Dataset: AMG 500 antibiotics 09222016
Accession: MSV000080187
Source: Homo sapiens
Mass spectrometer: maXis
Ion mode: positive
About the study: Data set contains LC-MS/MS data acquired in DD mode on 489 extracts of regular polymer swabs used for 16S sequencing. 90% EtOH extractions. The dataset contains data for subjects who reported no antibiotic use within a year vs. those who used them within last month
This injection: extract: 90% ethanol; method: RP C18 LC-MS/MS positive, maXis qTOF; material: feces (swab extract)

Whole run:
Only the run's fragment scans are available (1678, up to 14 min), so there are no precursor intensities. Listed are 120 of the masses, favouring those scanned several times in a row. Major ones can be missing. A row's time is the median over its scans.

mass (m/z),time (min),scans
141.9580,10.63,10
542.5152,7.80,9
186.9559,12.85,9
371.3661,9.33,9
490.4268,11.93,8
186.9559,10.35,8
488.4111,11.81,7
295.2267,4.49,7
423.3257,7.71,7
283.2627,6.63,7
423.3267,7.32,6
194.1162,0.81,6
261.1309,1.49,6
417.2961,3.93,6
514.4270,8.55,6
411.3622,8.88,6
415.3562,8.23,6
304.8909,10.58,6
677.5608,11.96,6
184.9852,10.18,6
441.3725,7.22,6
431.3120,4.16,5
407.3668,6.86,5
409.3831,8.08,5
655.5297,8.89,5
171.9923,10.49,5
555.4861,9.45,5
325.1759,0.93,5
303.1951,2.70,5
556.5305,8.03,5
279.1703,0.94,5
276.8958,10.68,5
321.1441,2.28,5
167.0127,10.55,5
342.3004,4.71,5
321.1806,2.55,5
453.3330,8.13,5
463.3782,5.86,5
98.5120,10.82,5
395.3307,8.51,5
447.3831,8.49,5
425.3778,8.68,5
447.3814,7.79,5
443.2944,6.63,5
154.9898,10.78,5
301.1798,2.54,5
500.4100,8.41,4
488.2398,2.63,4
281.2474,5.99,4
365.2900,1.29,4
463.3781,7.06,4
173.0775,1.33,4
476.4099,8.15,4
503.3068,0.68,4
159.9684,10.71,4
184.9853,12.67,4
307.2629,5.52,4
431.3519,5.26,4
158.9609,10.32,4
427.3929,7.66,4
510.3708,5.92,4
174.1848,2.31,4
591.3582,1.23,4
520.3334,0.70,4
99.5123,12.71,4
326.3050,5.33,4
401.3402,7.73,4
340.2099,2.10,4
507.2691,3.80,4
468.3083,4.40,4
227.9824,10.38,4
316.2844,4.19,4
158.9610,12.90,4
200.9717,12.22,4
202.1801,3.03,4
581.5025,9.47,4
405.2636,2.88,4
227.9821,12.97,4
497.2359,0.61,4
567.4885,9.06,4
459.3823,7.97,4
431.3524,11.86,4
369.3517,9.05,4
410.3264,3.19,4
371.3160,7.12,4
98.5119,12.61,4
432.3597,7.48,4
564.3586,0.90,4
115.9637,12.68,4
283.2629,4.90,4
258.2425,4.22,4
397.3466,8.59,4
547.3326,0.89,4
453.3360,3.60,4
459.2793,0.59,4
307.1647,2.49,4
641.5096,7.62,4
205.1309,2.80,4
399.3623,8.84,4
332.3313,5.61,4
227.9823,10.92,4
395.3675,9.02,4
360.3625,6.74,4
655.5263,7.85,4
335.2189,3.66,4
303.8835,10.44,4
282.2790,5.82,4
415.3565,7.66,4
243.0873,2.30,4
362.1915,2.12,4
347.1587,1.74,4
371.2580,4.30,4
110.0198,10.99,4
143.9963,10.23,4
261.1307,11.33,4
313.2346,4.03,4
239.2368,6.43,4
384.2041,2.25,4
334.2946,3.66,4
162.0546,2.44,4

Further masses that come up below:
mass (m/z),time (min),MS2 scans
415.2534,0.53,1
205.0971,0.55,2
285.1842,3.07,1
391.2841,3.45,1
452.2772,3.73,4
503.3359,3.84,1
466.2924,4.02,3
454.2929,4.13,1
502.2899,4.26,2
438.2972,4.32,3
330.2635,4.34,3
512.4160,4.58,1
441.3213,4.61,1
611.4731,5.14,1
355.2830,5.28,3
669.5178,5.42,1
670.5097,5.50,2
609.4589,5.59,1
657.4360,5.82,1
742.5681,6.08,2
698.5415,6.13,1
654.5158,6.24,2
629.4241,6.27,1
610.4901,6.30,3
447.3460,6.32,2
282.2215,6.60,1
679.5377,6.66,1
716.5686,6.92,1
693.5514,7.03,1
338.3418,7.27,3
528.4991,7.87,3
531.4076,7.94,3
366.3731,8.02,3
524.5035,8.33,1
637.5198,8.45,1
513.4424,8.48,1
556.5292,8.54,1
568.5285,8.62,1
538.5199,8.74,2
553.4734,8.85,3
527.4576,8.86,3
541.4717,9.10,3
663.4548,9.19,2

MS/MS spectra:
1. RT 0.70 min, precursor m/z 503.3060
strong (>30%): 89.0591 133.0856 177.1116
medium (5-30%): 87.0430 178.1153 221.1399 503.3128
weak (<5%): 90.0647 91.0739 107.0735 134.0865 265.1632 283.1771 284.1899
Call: Neutral formula C22H46O12 ([M+H]+); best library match undecaethylene glycol, SMILES OCCOCCOCCOCCOCCOCCOCCOCCOCCOCCOCCO.
Peak formulas, by exact mass: 265.1632 = C12H25O6+ (*CCOCCOCCOCCOCCOCCO); 177.1116 = C8H17O4+ (*CCOCCOCCOCCO); 133.0856 = C6H13O3+ (*CCOCCOCCO); 89.0591 = C4H9O2+ (*CCOCCO); 87.0430 = C4H7O2+

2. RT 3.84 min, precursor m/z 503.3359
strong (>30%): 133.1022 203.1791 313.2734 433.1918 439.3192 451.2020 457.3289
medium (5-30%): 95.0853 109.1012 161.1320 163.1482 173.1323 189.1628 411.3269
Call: [M+H]+ of C30H46O6; best candidate, uncertain: Medicagenic acid, CC1(C)CCC2(C(=O)O)CCC3(C)C(=CCC4C5(C)CC(O)C(O)C(C)(C(=O)O)C5CCC43C)C2C1. (p = 0.66). Likely class: Prenol lipids.
Structure candidates for C30H46O6 [M+H]+, most likely first: Medicagenic acid, CC1(C)CCC2(C(=O)O)CCC3(C)C(=CCC4C5(C)CC(O)C(O)C(C)(C(=O)O)C5CCC43C)C2C1, p=0.66; not listed, p=0.34
Peak formulas, by exact mass: 457.3289 = C29H45O4+; 439.3192 = C29H43O3+; 313.2734 = C19H37O3+; 203.1791 = C15H23+; 189.1628 = C14H21+; 173.1323 = C13H17+; 163.1482 = C12H19+; 161.1320 = C12H17+; 109.1012 = C8H13+; 95.0853 = C7H11+

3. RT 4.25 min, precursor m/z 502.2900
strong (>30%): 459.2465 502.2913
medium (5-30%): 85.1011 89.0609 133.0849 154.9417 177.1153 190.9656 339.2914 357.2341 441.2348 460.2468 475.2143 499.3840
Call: Tentatively the lipid LPE 18:1 (C23H46NO7P, [M+Na]+). (p = 0.67).
Peak formulas, by exact mass: 502.2913 = C23H46NNaO7P+ precursor; 459.2465 = C21H41NaO7P+; 441.2348 = C21H39NaO6P+; 133.0849 = C6H13O3+; 85.1011 = C6H13+

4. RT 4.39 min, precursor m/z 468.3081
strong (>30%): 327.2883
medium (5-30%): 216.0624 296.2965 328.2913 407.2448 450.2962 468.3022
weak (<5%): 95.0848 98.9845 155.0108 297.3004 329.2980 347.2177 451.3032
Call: LPE 17:0, C22H46NO7P, [M+H]+; lysophosphatidylethanolamine by its class-specific fragments.
Peak formulas, by exact mass: 468.3022 = C22H47NO7P+ precursor; 450.2962 = C22H45NO6P+; 327.2883 = C20H39O3+; 216.0624 = C5H15NO6P+

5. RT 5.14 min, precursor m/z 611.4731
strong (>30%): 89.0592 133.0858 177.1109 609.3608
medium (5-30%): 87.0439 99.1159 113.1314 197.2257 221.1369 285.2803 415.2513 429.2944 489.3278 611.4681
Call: [M+H]+ of C32H66O10; a weak lead is CCCCCCCCCCCCCCOCCOCCOCCOCCOCCOCCOCCOCCOCCO or something close to it. (p = 0.51). Likely class: Organooxygen compounds.
Structure candidates for C32H66O10 [M+H]+, most likely first: CCCCCCCCCCCCCCOCCOCCOCCOCCOCCOCCOCCOCCOCCO, p=0.40; not listed, p=0.60
Peak formulas, by exact mass: 611.4681 = C32H67O10+ precursor; 415.2513 = C18H39O10+; 221.1369 = C10H21O5+; 197.2257 = C14H29+; 177.1109 = C8H17O4+; 133.0858 = C6H13O3+; 113.1314 = C8H17+; 99.1159 = C7H15+; 89.0592 = C4H9O2+; 87.0439 = C4H7O2+

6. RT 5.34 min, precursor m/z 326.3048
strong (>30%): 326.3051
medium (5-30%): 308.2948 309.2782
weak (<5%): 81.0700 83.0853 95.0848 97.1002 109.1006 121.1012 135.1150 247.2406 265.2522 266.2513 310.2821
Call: Lipid NAE 18:1 (C20H39NO2, [M+H]+); chains and positions are not fixed. (p = 0.94).
Peak formulas, by exact mass: 326.3051 = C20H40NO2+ precursor; 309.2782 = C20H37O2+; 308.2948 = C20H38NO+; 265.2522 = C18H33O+; 247.2406 = C18H31+; 121.1012 = C9H13+; 109.1006 = C8H13+; 97.1002 = C7H13+; 95.0848 = C7H11+; 83.0853 = C6H11+; 81.0700 = C6H9+

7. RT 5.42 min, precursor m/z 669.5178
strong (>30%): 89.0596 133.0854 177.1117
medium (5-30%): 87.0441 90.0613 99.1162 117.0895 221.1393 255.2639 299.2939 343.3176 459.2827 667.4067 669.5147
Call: [M+H]+ of C35H72O11; a weak lead is CCCCCCCCCCCCCCCOCCOCCOCCOCCOCCOCCOCCOCCOCCOCCO or something close to it. (p = 0.51).
Structure candidates for C35H72O11 [M+H]+, most likely first: CCCCCCCCCCCCCCCOCCOCCOCCOCCOCCOCCOCCOCCOCCOCCO, p=0.38; not listed, p=0.62
Peak formulas, by exact mass: 669.5147 = C35H73O11+ precursor; 299.2939 = C19H39O2+; 177.1117 = C8H17O4+; 133.0854 = C6H13O3+; 99.1162 = C7H15+; 89.0596 = C4H9O2+; 87.0441 = C4H7O2+

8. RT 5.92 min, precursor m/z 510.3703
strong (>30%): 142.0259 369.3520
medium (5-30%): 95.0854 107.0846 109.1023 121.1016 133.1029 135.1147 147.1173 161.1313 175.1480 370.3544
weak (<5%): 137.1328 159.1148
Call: Level 2: C29H52NO4P | [M+H]+ | O(C1CCC2(C)C(=CCC3C2CCC2(C)C(C(C)CCCC(C)C)CCC32)C1)P(=O)(O)OCCN.
Peak formulas, by exact mass: 175.1480 = C13H19+; 161.1313 = C12H17+; 142.0259 = C2H9NO4P+; 137.1328 = C10H17+; 121.1016 = C9H13+; 107.0846 = C8H11+; 95.0854 = C7H11+

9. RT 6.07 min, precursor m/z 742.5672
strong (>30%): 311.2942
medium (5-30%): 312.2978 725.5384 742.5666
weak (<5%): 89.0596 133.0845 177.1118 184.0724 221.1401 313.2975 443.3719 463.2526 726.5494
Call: [M+NH4]+ of C38H76O12; a weak lead is CCCCCCCCCCCCCCCCCC(=O)OCCOCCOCCOCCOCCOCCOCCOCCOCCOCCO or something close to it. (p = 0.69).
Peak formulas, by exact mass: 742.5666 = C38H80NO12+ precursor; 725.5384 = C38H77O12+; 311.2942 = C20H39O2+; 89.0596 = C4H9O2+

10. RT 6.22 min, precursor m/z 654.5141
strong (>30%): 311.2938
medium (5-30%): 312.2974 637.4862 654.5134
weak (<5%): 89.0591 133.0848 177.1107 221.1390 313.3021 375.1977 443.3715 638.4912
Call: Likely CCCCCCCCCCCCCCCCCC(=O)OCCOCCOCCOCCOCCOCCOCCOCCO or a close isomer (C34H68O10, [M+NH4]+). (p = 0.73).
Peak formulas, by exact mass: 654.5134 = C34H72NO10+ precursor; 637.4862 = C34H69O10+; 311.2938 = C20H39O2+

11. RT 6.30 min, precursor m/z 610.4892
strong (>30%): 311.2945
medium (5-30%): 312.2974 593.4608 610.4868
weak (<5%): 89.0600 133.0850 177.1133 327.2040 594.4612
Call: [M+NH4]+ of C32H64O9; a weak lead is CCCCCCCCCCCCCCCCCC(=O)OCCOCCOCCOCCOCCOCCOCCO or something close to it. (p = 0.58).
Peak formulas, by exact mass: 610.4868 = C32H68NO9+ precursor; 593.4608 = C32H65O9+; 311.2945 = C20H39O2+

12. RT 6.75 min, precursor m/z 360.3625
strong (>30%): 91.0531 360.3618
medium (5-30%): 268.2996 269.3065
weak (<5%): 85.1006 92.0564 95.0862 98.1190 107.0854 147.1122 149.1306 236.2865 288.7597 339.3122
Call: [M]+ of C25H46N: Cetalkonium, CCCCCCCCCCCCCCCC[N+](C)(C)Cc1ccccc1, or an isomer much like it. (p = 0.93). Likely class: Benzene and substituted derivatives.
Peak formulas, by exact mass: 360.3618 = C25H46N+ precursor; 268.2996 = C18H38N+; 107.0854 = C8H11+; 91.0531 = C7H7+; 85.1006 = C6H13+

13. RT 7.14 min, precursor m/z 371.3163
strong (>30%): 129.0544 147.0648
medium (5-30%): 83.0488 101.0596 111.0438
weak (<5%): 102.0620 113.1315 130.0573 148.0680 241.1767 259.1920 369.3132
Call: C22H42O4, seen as [M+H]+. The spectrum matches Di(2-ethylhexyl) adipate, CCCCC(CC)COC(=O)CCCCC(=O)OCC(CC)CCCC (MSI level 2).
Peak formulas, by exact mass: 147.0648 = C6H11O4+; 129.0544 = C6H9O3+; 111.0438 = C6H7O2+; 101.0596 = C5H9O2+

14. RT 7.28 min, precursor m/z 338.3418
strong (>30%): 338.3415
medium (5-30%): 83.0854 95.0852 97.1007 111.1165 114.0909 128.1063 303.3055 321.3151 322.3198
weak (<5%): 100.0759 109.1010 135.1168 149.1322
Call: FA 22:1 amide, C22H43NO, [M+H]+ (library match). The chain is known only by its carbons and double bonds.
Peak formulas, by exact mass: 338.3415 = C22H44NO+ precursor; 321.3151 = C22H41O+; 149.1322 = C11H17+; 135.1168 = C10H15+; 128.1063 = C7H14NO+; 114.0909 = C6H12NO+; 111.1165 = C8H15+; 109.1010 = C8H13+; 100.0759 = C5H10NO+; 97.1007 = C7H13+; 95.0852 = C7H11+; 83.0854 = C6H11+

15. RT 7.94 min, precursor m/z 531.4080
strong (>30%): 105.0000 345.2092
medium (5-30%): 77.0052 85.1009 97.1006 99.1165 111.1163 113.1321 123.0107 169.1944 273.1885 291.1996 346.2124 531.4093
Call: C30H58O5S, [M+H]+, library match (level 2). SMILES C(CC)CCCCCCCCCOC(=O)CCSCCC(=O)OCCCCCCC(O)CCCCC Branching and double-bond position are not determined by this spectrum.
Peak formulas, by exact mass: 531.4093 = C30H59O5S+ precursor; 345.2092 = C18H33O4S+; 169.1944 = C12H25+; 123.0107 = C3H7O3S+; 113.1321 = C8H17+; 111.1163 = C8H15+; 105.0000 = C3H5O2S+; 99.1165 = C7H15+; 97.1006 = C7H13+; 85.1009 = C6H13+; 77.0052 = C2H5OS+

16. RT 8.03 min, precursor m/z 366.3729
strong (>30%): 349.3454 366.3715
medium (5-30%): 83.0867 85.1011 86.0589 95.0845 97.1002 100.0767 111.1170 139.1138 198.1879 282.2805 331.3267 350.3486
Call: Probably FA 24:1 amide, C24H47NO, as [M+H]+.

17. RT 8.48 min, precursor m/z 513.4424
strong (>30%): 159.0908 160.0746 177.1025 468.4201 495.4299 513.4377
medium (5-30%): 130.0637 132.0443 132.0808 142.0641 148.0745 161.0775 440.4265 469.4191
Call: [M+H]+ of C33H56N2O2; a weak lead is N-[2-(5-hydroxy-1H-indol-3-yl)ethyl]tricosanamide, CCCCCCCCCCCCCCCCCCCCCCC(=O)NCCc1c[nH]c2ccc(O)cc12 or something close to it. (p = 0.68). Likely class: Indoles and derivatives.
Peak formulas, by exact mass: 513.4377 = C33H57N2O2+ precursor; 495.4299 = C33H55N2O+; 468.4201 = C32H54NO+; 177.1025 = C10H13N2O+; 160.0746 = C10H10NO+; 159.0908 = C10H11N2+; 148.0745 = C9H10NO+; 142.0641 = C10H8N+; 132.0808 = C9H10N+; 132.0443 = C8H6NO+; 130.0637 = C9H8N+

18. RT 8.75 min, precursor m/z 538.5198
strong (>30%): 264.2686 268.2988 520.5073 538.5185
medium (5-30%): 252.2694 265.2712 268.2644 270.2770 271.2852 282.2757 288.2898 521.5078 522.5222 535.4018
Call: Probably Cer 34:1;O2, C34H67NO3, as [M+H]+. (p = 0.75).
Peak formulas, by exact mass: 538.5185 = C34H68NO3+ precursor; 520.5073 = C34H66NO2+; 288.2898 = C17H38NO2+; 270.2770 = C17H36NO+; 268.2988 = C18H38N+; 264.2686 = C18H34N+

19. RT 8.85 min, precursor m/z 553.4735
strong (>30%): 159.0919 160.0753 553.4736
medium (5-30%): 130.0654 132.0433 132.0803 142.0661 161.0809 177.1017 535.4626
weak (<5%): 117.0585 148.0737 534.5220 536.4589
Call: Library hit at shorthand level: FA 26:1 amide of serotonin | C36H60N2O2 | [M+H]+.
Peak formulas, by exact mass: 553.4736 = C36H61N2O2+ precursor; 535.4626 = C36H59N2O+; 177.1017 = C10H13N2O+; 160.0753 = C10H10NO+; 159.0919 = C10H11N2+; 132.0803 = C9H10N+; 132.0433 = C8H6NO+; 130.0654 = C9H8N+

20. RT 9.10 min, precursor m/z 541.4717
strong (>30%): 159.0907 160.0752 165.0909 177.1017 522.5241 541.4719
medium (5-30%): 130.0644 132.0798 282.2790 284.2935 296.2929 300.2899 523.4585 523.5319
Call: Likely N-[2-(5-hydroxy-1H-indol-3-yl)ethyl]pentacosanamide, CCCCCCCCCCCCCCCCCCCCCCCCC(=O)NCCc1c[nH]c2ccc(O)cc12 or a close isomer (C35H60N2O2, [M+H]+). (p = 0.86).
Structure candidates for C35H60N2O2 [M+H]+, most likely first: N-[2-(5-hydroxy-1H-indol-3-yl)ethyl]pentacosanamide, CCCCCCCCCCCCCCCCCCCCCCCCC(=O)NCCc1c[nH]c2ccc(O)cc12, p=0.33; not listed, p=0.67
Peak formulas, by exact mass: 541.4719 = C35H61N2O2+ precursor; 523.4585 = C35H59N2O+; 300.2899 = C18H38NO2+; 296.2929 = C19H38NO+; 284.2935 = C18H38NO+; 282.2790 = C18H36NO+; 177.1017 = C10H13N2O+; 165.0909 = C10H13O2+; 160.0752 = C10H10NO+; 159.0907 = C10H11N2+; 132.0798 = C9H10N+; 130.0644 = C9H8N+

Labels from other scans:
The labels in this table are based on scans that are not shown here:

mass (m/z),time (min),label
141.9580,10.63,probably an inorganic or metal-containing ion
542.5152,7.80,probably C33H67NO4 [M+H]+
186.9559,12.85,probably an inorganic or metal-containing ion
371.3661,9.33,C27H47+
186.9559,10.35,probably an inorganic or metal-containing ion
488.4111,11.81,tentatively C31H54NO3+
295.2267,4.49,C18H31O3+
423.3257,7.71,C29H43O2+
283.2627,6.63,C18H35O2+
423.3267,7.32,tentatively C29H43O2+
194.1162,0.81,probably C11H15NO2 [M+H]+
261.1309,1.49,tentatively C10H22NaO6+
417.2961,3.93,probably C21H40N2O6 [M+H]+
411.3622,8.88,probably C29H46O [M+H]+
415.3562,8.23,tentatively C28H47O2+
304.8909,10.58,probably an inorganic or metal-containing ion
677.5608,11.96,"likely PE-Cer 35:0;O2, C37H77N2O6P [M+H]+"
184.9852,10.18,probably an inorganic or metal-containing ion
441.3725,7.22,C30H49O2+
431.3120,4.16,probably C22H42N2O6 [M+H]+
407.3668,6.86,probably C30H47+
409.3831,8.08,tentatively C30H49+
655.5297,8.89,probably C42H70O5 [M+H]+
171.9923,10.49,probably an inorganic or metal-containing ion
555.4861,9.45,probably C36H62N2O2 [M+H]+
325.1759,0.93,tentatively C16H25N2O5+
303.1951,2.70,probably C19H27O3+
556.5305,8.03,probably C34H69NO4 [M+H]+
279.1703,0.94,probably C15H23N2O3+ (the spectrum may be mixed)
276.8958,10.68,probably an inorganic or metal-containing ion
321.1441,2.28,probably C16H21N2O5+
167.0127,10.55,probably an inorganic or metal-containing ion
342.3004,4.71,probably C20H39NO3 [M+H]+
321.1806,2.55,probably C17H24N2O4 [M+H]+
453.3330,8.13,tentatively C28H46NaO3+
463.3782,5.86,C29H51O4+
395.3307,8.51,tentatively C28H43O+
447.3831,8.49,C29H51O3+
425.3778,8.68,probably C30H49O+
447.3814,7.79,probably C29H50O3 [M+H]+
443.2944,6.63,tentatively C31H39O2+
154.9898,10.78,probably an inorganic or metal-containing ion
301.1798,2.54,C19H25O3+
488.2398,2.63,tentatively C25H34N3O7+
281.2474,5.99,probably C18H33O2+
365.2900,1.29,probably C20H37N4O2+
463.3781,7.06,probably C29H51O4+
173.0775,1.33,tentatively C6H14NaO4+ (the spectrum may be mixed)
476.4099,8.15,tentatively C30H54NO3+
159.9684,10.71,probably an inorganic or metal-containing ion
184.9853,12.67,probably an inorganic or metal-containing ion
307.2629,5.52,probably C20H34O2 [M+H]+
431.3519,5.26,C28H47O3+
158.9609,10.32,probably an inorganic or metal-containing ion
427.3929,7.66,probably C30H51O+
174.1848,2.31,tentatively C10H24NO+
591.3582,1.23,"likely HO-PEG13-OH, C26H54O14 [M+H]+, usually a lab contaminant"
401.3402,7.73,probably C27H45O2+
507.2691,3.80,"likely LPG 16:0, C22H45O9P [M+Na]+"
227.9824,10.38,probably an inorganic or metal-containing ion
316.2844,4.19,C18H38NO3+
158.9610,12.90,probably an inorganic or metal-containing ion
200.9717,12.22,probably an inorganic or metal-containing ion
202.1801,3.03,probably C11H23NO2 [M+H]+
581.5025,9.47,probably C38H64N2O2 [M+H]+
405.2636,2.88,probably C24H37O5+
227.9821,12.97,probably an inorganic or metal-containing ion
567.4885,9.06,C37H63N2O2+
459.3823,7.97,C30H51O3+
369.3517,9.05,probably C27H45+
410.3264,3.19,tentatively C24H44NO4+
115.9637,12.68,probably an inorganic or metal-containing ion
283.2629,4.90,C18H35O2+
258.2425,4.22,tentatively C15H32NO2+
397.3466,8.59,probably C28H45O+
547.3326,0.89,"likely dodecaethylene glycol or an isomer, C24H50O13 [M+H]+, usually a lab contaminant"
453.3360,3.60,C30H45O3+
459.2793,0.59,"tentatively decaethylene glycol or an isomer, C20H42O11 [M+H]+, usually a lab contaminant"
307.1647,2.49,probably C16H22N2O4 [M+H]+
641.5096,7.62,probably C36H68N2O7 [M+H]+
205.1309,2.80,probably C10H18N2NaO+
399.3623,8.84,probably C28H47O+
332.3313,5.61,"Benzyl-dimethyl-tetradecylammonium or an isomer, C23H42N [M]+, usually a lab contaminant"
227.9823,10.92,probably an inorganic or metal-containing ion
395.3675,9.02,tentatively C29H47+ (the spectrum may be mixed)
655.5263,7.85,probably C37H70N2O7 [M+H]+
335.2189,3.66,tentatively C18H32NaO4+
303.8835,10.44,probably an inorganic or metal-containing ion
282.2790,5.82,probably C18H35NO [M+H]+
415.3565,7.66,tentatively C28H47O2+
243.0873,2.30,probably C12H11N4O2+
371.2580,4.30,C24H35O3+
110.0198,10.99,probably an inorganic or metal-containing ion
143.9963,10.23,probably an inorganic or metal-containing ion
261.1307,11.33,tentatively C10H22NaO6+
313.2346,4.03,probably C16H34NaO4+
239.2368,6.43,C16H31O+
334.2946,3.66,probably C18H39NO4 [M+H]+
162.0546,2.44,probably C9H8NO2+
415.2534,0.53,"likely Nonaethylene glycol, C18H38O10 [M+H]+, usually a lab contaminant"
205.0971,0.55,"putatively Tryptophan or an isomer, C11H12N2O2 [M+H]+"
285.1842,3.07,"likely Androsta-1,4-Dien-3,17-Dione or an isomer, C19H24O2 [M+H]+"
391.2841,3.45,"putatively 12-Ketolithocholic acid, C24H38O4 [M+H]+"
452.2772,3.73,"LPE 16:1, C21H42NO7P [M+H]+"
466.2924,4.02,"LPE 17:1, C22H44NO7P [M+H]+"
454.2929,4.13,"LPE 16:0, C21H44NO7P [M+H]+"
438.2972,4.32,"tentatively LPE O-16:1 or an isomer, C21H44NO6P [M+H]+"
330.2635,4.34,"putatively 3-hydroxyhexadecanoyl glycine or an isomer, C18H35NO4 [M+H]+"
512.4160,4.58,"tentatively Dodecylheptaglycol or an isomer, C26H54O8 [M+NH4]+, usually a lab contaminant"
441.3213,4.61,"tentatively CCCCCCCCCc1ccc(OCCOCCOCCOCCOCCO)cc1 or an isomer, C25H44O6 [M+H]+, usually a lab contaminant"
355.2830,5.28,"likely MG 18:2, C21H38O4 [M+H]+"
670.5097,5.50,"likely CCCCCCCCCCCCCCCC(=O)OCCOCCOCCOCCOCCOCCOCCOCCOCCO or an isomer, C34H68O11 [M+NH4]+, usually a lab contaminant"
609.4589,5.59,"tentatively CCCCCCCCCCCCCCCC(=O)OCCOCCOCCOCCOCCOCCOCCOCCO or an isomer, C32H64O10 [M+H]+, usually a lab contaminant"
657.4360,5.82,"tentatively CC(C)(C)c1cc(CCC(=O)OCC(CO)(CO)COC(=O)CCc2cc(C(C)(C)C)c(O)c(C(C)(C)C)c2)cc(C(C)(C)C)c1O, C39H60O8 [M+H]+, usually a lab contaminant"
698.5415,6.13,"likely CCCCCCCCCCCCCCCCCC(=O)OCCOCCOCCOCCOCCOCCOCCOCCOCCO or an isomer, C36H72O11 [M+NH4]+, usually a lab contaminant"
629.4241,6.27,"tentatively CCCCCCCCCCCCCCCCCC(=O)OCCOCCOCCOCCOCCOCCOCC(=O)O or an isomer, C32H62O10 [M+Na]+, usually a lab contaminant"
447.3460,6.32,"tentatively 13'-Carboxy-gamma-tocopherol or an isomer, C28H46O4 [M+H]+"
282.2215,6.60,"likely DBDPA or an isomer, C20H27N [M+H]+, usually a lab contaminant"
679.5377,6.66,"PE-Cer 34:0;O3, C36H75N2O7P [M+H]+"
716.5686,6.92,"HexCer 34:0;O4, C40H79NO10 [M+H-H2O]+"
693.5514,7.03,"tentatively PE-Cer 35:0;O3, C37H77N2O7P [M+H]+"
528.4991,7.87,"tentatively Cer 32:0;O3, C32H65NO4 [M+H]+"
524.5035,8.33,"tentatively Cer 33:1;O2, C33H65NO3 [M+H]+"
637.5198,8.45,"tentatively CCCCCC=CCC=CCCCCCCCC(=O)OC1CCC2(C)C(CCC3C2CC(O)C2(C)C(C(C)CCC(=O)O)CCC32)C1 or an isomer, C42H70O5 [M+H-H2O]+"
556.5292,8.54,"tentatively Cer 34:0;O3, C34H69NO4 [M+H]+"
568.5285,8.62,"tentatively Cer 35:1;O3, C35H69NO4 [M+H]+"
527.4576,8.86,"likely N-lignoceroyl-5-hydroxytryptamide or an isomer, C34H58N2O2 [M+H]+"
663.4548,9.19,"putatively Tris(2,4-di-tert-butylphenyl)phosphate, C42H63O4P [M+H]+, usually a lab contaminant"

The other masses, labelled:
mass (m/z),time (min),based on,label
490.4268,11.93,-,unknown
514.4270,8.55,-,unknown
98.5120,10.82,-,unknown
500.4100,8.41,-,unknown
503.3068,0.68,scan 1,"putatively undecaethylene glycol, C22H46O12 [M+H]+, usually a lab contaminant"
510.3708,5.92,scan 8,"putatively CC(C)CCCC(C)C1CCC2C3CC=C4CC(OP(=O)(O)OCCN)CCC4(C)C3CCC12C, C29H52NO4P [M+H]+"
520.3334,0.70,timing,"probably [M+NH4]+ of the molecule that gives 503.3068 (putatively undecaethylene glycol), usually a lab contaminant"
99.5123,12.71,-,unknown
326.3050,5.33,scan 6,"NAE 18:1, C20H39NO2 [M+H]+"
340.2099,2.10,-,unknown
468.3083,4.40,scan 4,"LPE 17:0, C22H46NO7P [M+H]+"
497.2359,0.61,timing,"probably [M+K]+ of the molecule that gives 459.2793 (tentatively decaethylene glycol or an isomer), usually a lab contaminant"
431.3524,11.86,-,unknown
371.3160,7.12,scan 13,"putatively Di(2-ethylhexyl) adipate, C22H42O4 [M+H]+, usually a lab contaminant"
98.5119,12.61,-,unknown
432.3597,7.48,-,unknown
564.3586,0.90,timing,"probably [M+NH4]+ of the molecule that gives 547.3326 (likely dodecaethylene glycol or an isomer), usually a lab contaminant"
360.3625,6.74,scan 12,"Cetalkonium or an isomer, C25H46N [M]+, usually a lab contaminant"
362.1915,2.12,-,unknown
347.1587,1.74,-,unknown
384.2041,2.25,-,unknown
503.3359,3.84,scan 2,"tentatively Medicagenic acid, C30H46O6 [M+H]+"
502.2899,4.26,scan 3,"tentatively LPE 18:1, C23H46NO7P [M+Na]+"
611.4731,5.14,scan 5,"tentatively CCCCCCCCCCCCCCOCCOCCOCCOCCOCCOCCOCCOCCOCCO or an isomer, C32H66O10 [M+H]+, usually a lab contaminant"
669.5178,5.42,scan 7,"tentatively CCCCCCCCCCCCCCCOCCOCCOCCOCCOCCOCCOCCOCCOCCOCCO or an isomer, C35H72O11 [M+H]+, usually a lab contaminant"
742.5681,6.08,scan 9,"tentatively CCCCCCCCCCCCCCCCCC(=O)OCCOCCOCCOCCOCCOCCOCCOCCOCCOCCO or an isomer, C38H76O12 [M+NH4]+, usually a lab contaminant"
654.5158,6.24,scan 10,"likely CCCCCCCCCCCCCCCCCC(=O)OCCOCCOCCOCCOCCOCCOCCOCCO or an isomer, C34H68O10 [M+NH4]+, usually a lab contaminant"
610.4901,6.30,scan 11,"tentatively CCCCCCCCCCCCCCCCCC(=O)OCCOCCOCCOCCOCCOCCOCCO or an isomer, C32H64O9 [M+NH4]+, usually a lab contaminant"
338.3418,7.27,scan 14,"putatively FA 22:1 amide, C22H43NO [M+H]+, usually a lab contaminant"
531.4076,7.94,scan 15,"putatively CCCCCCCCCCCCOC(=O)CCSCCC(=O)OCCCCCCC(O)CCCCC or an isomer, C30H58O5S [M+H]+, usually a lab contaminant"
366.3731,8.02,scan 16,"likely FA 24:1 amide, C24H47NO [M+H]+, usually a lab contaminant"
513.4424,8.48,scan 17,"tentatively N-[2-(5-hydroxy-1H-indol-3-yl)ethyl]tricosanamide or an isomer, C33H56N2O2 [M+H]+"
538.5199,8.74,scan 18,"likely Cer 34:1;O2, C34H67NO3 [M+H]+"
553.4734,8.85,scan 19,"putatively FA 26:1 amide of serotonin, C36H60N2O2 [M+H]+"
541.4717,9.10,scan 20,"likely N-[2-(5-hydroxy-1H-indol-3-yl)ethyl]pentacosanamide or an isomer, C35H60N2O2 [M+H]+"

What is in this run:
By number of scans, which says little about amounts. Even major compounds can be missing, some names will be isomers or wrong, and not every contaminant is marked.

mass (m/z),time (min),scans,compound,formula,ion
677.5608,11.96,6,likely PE-Cer 35:0;O2,C37H77N2O6P,[M+H]+
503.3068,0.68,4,"putatively undecaethylene glycol, usually a lab contaminant",C22H46O12,[M+H]+
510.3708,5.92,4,putatively CC(C)CCCC(C)C1CCC2C3CC=C4CC(OP(=O)(O)OCCN)CCC4(C)C3CCC12C,C29H52NO4P,[M+H]+
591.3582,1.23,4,"likely HO-PEG13-OH, usually a lab contaminant",C26H54O14,[M+H]+
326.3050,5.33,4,NAE 18:1,C20H39NO2,[M+H]+
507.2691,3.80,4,likely LPG 16:0,C22H45O9P,[M+Na]+
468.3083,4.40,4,LPE 17:0,C22H46NO7P,[M+H]+
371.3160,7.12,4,"putatively Di(2-ethylhexyl) adipate, usually a lab contaminant",C22H42O4,[M+H]+
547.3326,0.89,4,"likely dodecaethylene glycol or an isomer, usually a lab contaminant",C24H50O13,[M+H]+
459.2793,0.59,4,"tentatively decaethylene glycol or an isomer, usually a lab contaminant",C20H42O11,[M+H]+
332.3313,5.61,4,"Benzyl-dimethyl-tetradecylammonium or an isomer, usually a lab contaminant",C23H42N,[M]+
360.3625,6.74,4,"Cetalkonium or an isomer, usually a lab contaminant",C25H46N,[M]+
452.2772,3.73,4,LPE 16:1,C21H42NO7P,[M+H]+
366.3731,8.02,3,"likely FA 24:1 amide, usually a lab contaminant",C24H47NO,[M+H]+
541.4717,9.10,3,likely N-[2-(5-hydroxy-1H-indol-3-yl)ethyl]pentacosanamide or an isomer,C35H60N2O2,[M+H]+
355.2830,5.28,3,likely MG 18:2,C21H38O4,[M+H]+
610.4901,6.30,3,"tentatively CCCCCCCCCCCCCCCCCC(=O)OCCOCCOCCOCCOCCOCCOCCO or an isomer, usually a lab contaminant",C32H64O9,[M+NH4]+
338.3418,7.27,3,"putatively FA 22:1 amide, usually a lab contaminant",C22H43NO,[M+H]+
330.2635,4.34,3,putatively 3-hydroxyhexadecanoyl glycine or an isomer,C18H35NO4,[M+H]+
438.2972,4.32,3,tentatively LPE O-16:1 or an isomer,C21H44NO6P,[M+H]+
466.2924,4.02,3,LPE 17:1,C22H44NO7P,[M+H]+
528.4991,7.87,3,tentatively Cer 32:0;O3,C32H65NO4,[M+H]+
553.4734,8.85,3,putatively FA 26:1 amide of serotonin,C36H60N2O2,[M+H]+
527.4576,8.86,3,likely N-lignoceroyl-5-hydroxytryptamide or an isomer,C34H58N2O2,[M+H]+
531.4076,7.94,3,"putatively CCCCCCCCCCCCOC(=O)CCSCCC(=O)OCCCCCCC(O)CCCCC or an isomer, usually a lab contaminant",C30H58O5S,[M+H]+
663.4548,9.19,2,"putatively Tris(2,4-di-tert-butylphenyl)phosphate, usually a lab contaminant",C42H63O4P,[M+H]+
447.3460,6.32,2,tentatively 13'-Carboxy-gamma-tocopherol or an isomer,C28H46O4,[M+H]+
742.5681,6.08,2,"tentatively CCCCCCCCCCCCCCCCCC(=O)OCCOCCOCCOCCOCCOCCOCCOCCOCCOCCO or an isomer, usually a lab contaminant",C38H76O12,[M+NH4]+
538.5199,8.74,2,likely Cer 34:1;O2,C34H67NO3,[M+H]+
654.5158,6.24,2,"likely CCCCCCCCCCCCCCCCCC(=O)OCCOCCOCCOCCOCCOCCOCCOCCO or an isomer, usually a lab contaminant",C34H68O10,[M+NH4]+
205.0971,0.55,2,putatively Tryptophan or an isomer,C11H12N2O2,[M+H]+
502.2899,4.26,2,tentatively LPE 18:1,C23H46NO7P,[M+Na]+
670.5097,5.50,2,"likely CCCCCCCCCCCCCCCC(=O)OCCOCCOCCOCCOCCOCCOCCOCCOCCO or an isomer, usually a lab contaminant",C34H68O11,[M+NH4]+
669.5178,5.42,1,"tentatively CCCCCCCCCCCCCCCOCCOCCOCCOCCOCCOCCOCCOCCOCCOCCO or an isomer, usually a lab contaminant",C35H72O11,[M+H]+
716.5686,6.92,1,HexCer 34:0;O4,C40H79NO10,[M+H-H2O]+
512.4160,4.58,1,"tentatively Dodecylheptaglycol or an isomer, usually a lab contaminant",C26H54O8,[M+NH4]+
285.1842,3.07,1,"likely Androsta-1,4-Dien-3,17-Dione or an isomer",C19H24O2,[M+H]+
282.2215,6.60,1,"likely DBDPA or an isomer, usually a lab contaminant",C20H27N,[M+H]+
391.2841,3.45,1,putatively 12-Ketolithocholic acid,C24H38O4,[M+H]+
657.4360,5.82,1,"tentatively CC(C)(C)c1cc(CCC(=O)OCC(CO)(CO)COC(=O)CCc2cc(C(C)(C)C)c(O)c(C(C)(C)C)c2)cc(C(C)(C)C)c1O, usually a lab contaminant",C39H60O8,[M+H]+
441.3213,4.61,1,"tentatively CCCCCCCCCc1ccc(OCCOCCOCCOCCOCCO)cc1 or an isomer, usually a lab contaminant",C25H44O6,[M+H]+
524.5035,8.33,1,tentatively Cer 33:1;O2,C33H65NO3,[M+H]+
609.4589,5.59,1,"tentatively CCCCCCCCCCCCCCCC(=O)OCCOCCOCCOCCOCCOCCOCCOCCO or an isomer, usually a lab contaminant",C32H64O10,[M+H]+
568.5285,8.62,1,tentatively Cer 35:1;O3,C35H69NO4,[M+H]+
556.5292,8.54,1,tentatively Cer 34:0;O3,C34H69NO4,[M+H]+
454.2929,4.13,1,LPE 16:0,C21H44NO7P,[M+H]+
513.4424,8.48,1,tentatively N-[2-(5-hydroxy-1H-indol-3-yl)ethyl]tricosanamide or an isomer,C33H56N2O2,[M+H]+
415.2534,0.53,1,"likely Nonaethylene glycol, usually a lab contaminant",C18H38O10,[M+H]+
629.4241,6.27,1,"tentatively CCCCCCCCCCCCCCCCCC(=O)OCCOCCOCCOCCOCCOCCOCC(=O)O or an isomer, usually a lab contaminant",C32H62O10,[M+Na]+
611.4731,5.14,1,"tentatively CCCCCCCCCCCCCCOCCOCCOCCOCCOCCOCCOCCOCCOCCO or an isomer, usually a lab contaminant",C32H66O10,[M+H]+
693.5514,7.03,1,tentatively PE-Cer 35:0;O3,C37H77N2O7P,[M+H]+
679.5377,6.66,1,PE-Cer 34:0;O3,C36H75N2O7P,[M+H]+
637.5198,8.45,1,tentatively CCCCCC=CCC=CCCCCCCCC(=O)OC1CCC2(C)C(CCC3C2CC(O)C2(C)C(C(C)CCC(=O)O)CCC32)C1 or an isomer,C42H70O5,[M+H-H2O]+
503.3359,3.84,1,tentatively Medicagenic acid,C30H46O6,[M+H]+
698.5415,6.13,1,"likely CCCCCCCCCCCCCCCCCC(=O)OCCOCCOCCOCCOCCOCCOCCOCCOCCO or an isomer, usually a lab contaminant",C36H72O11,[M+NH4]+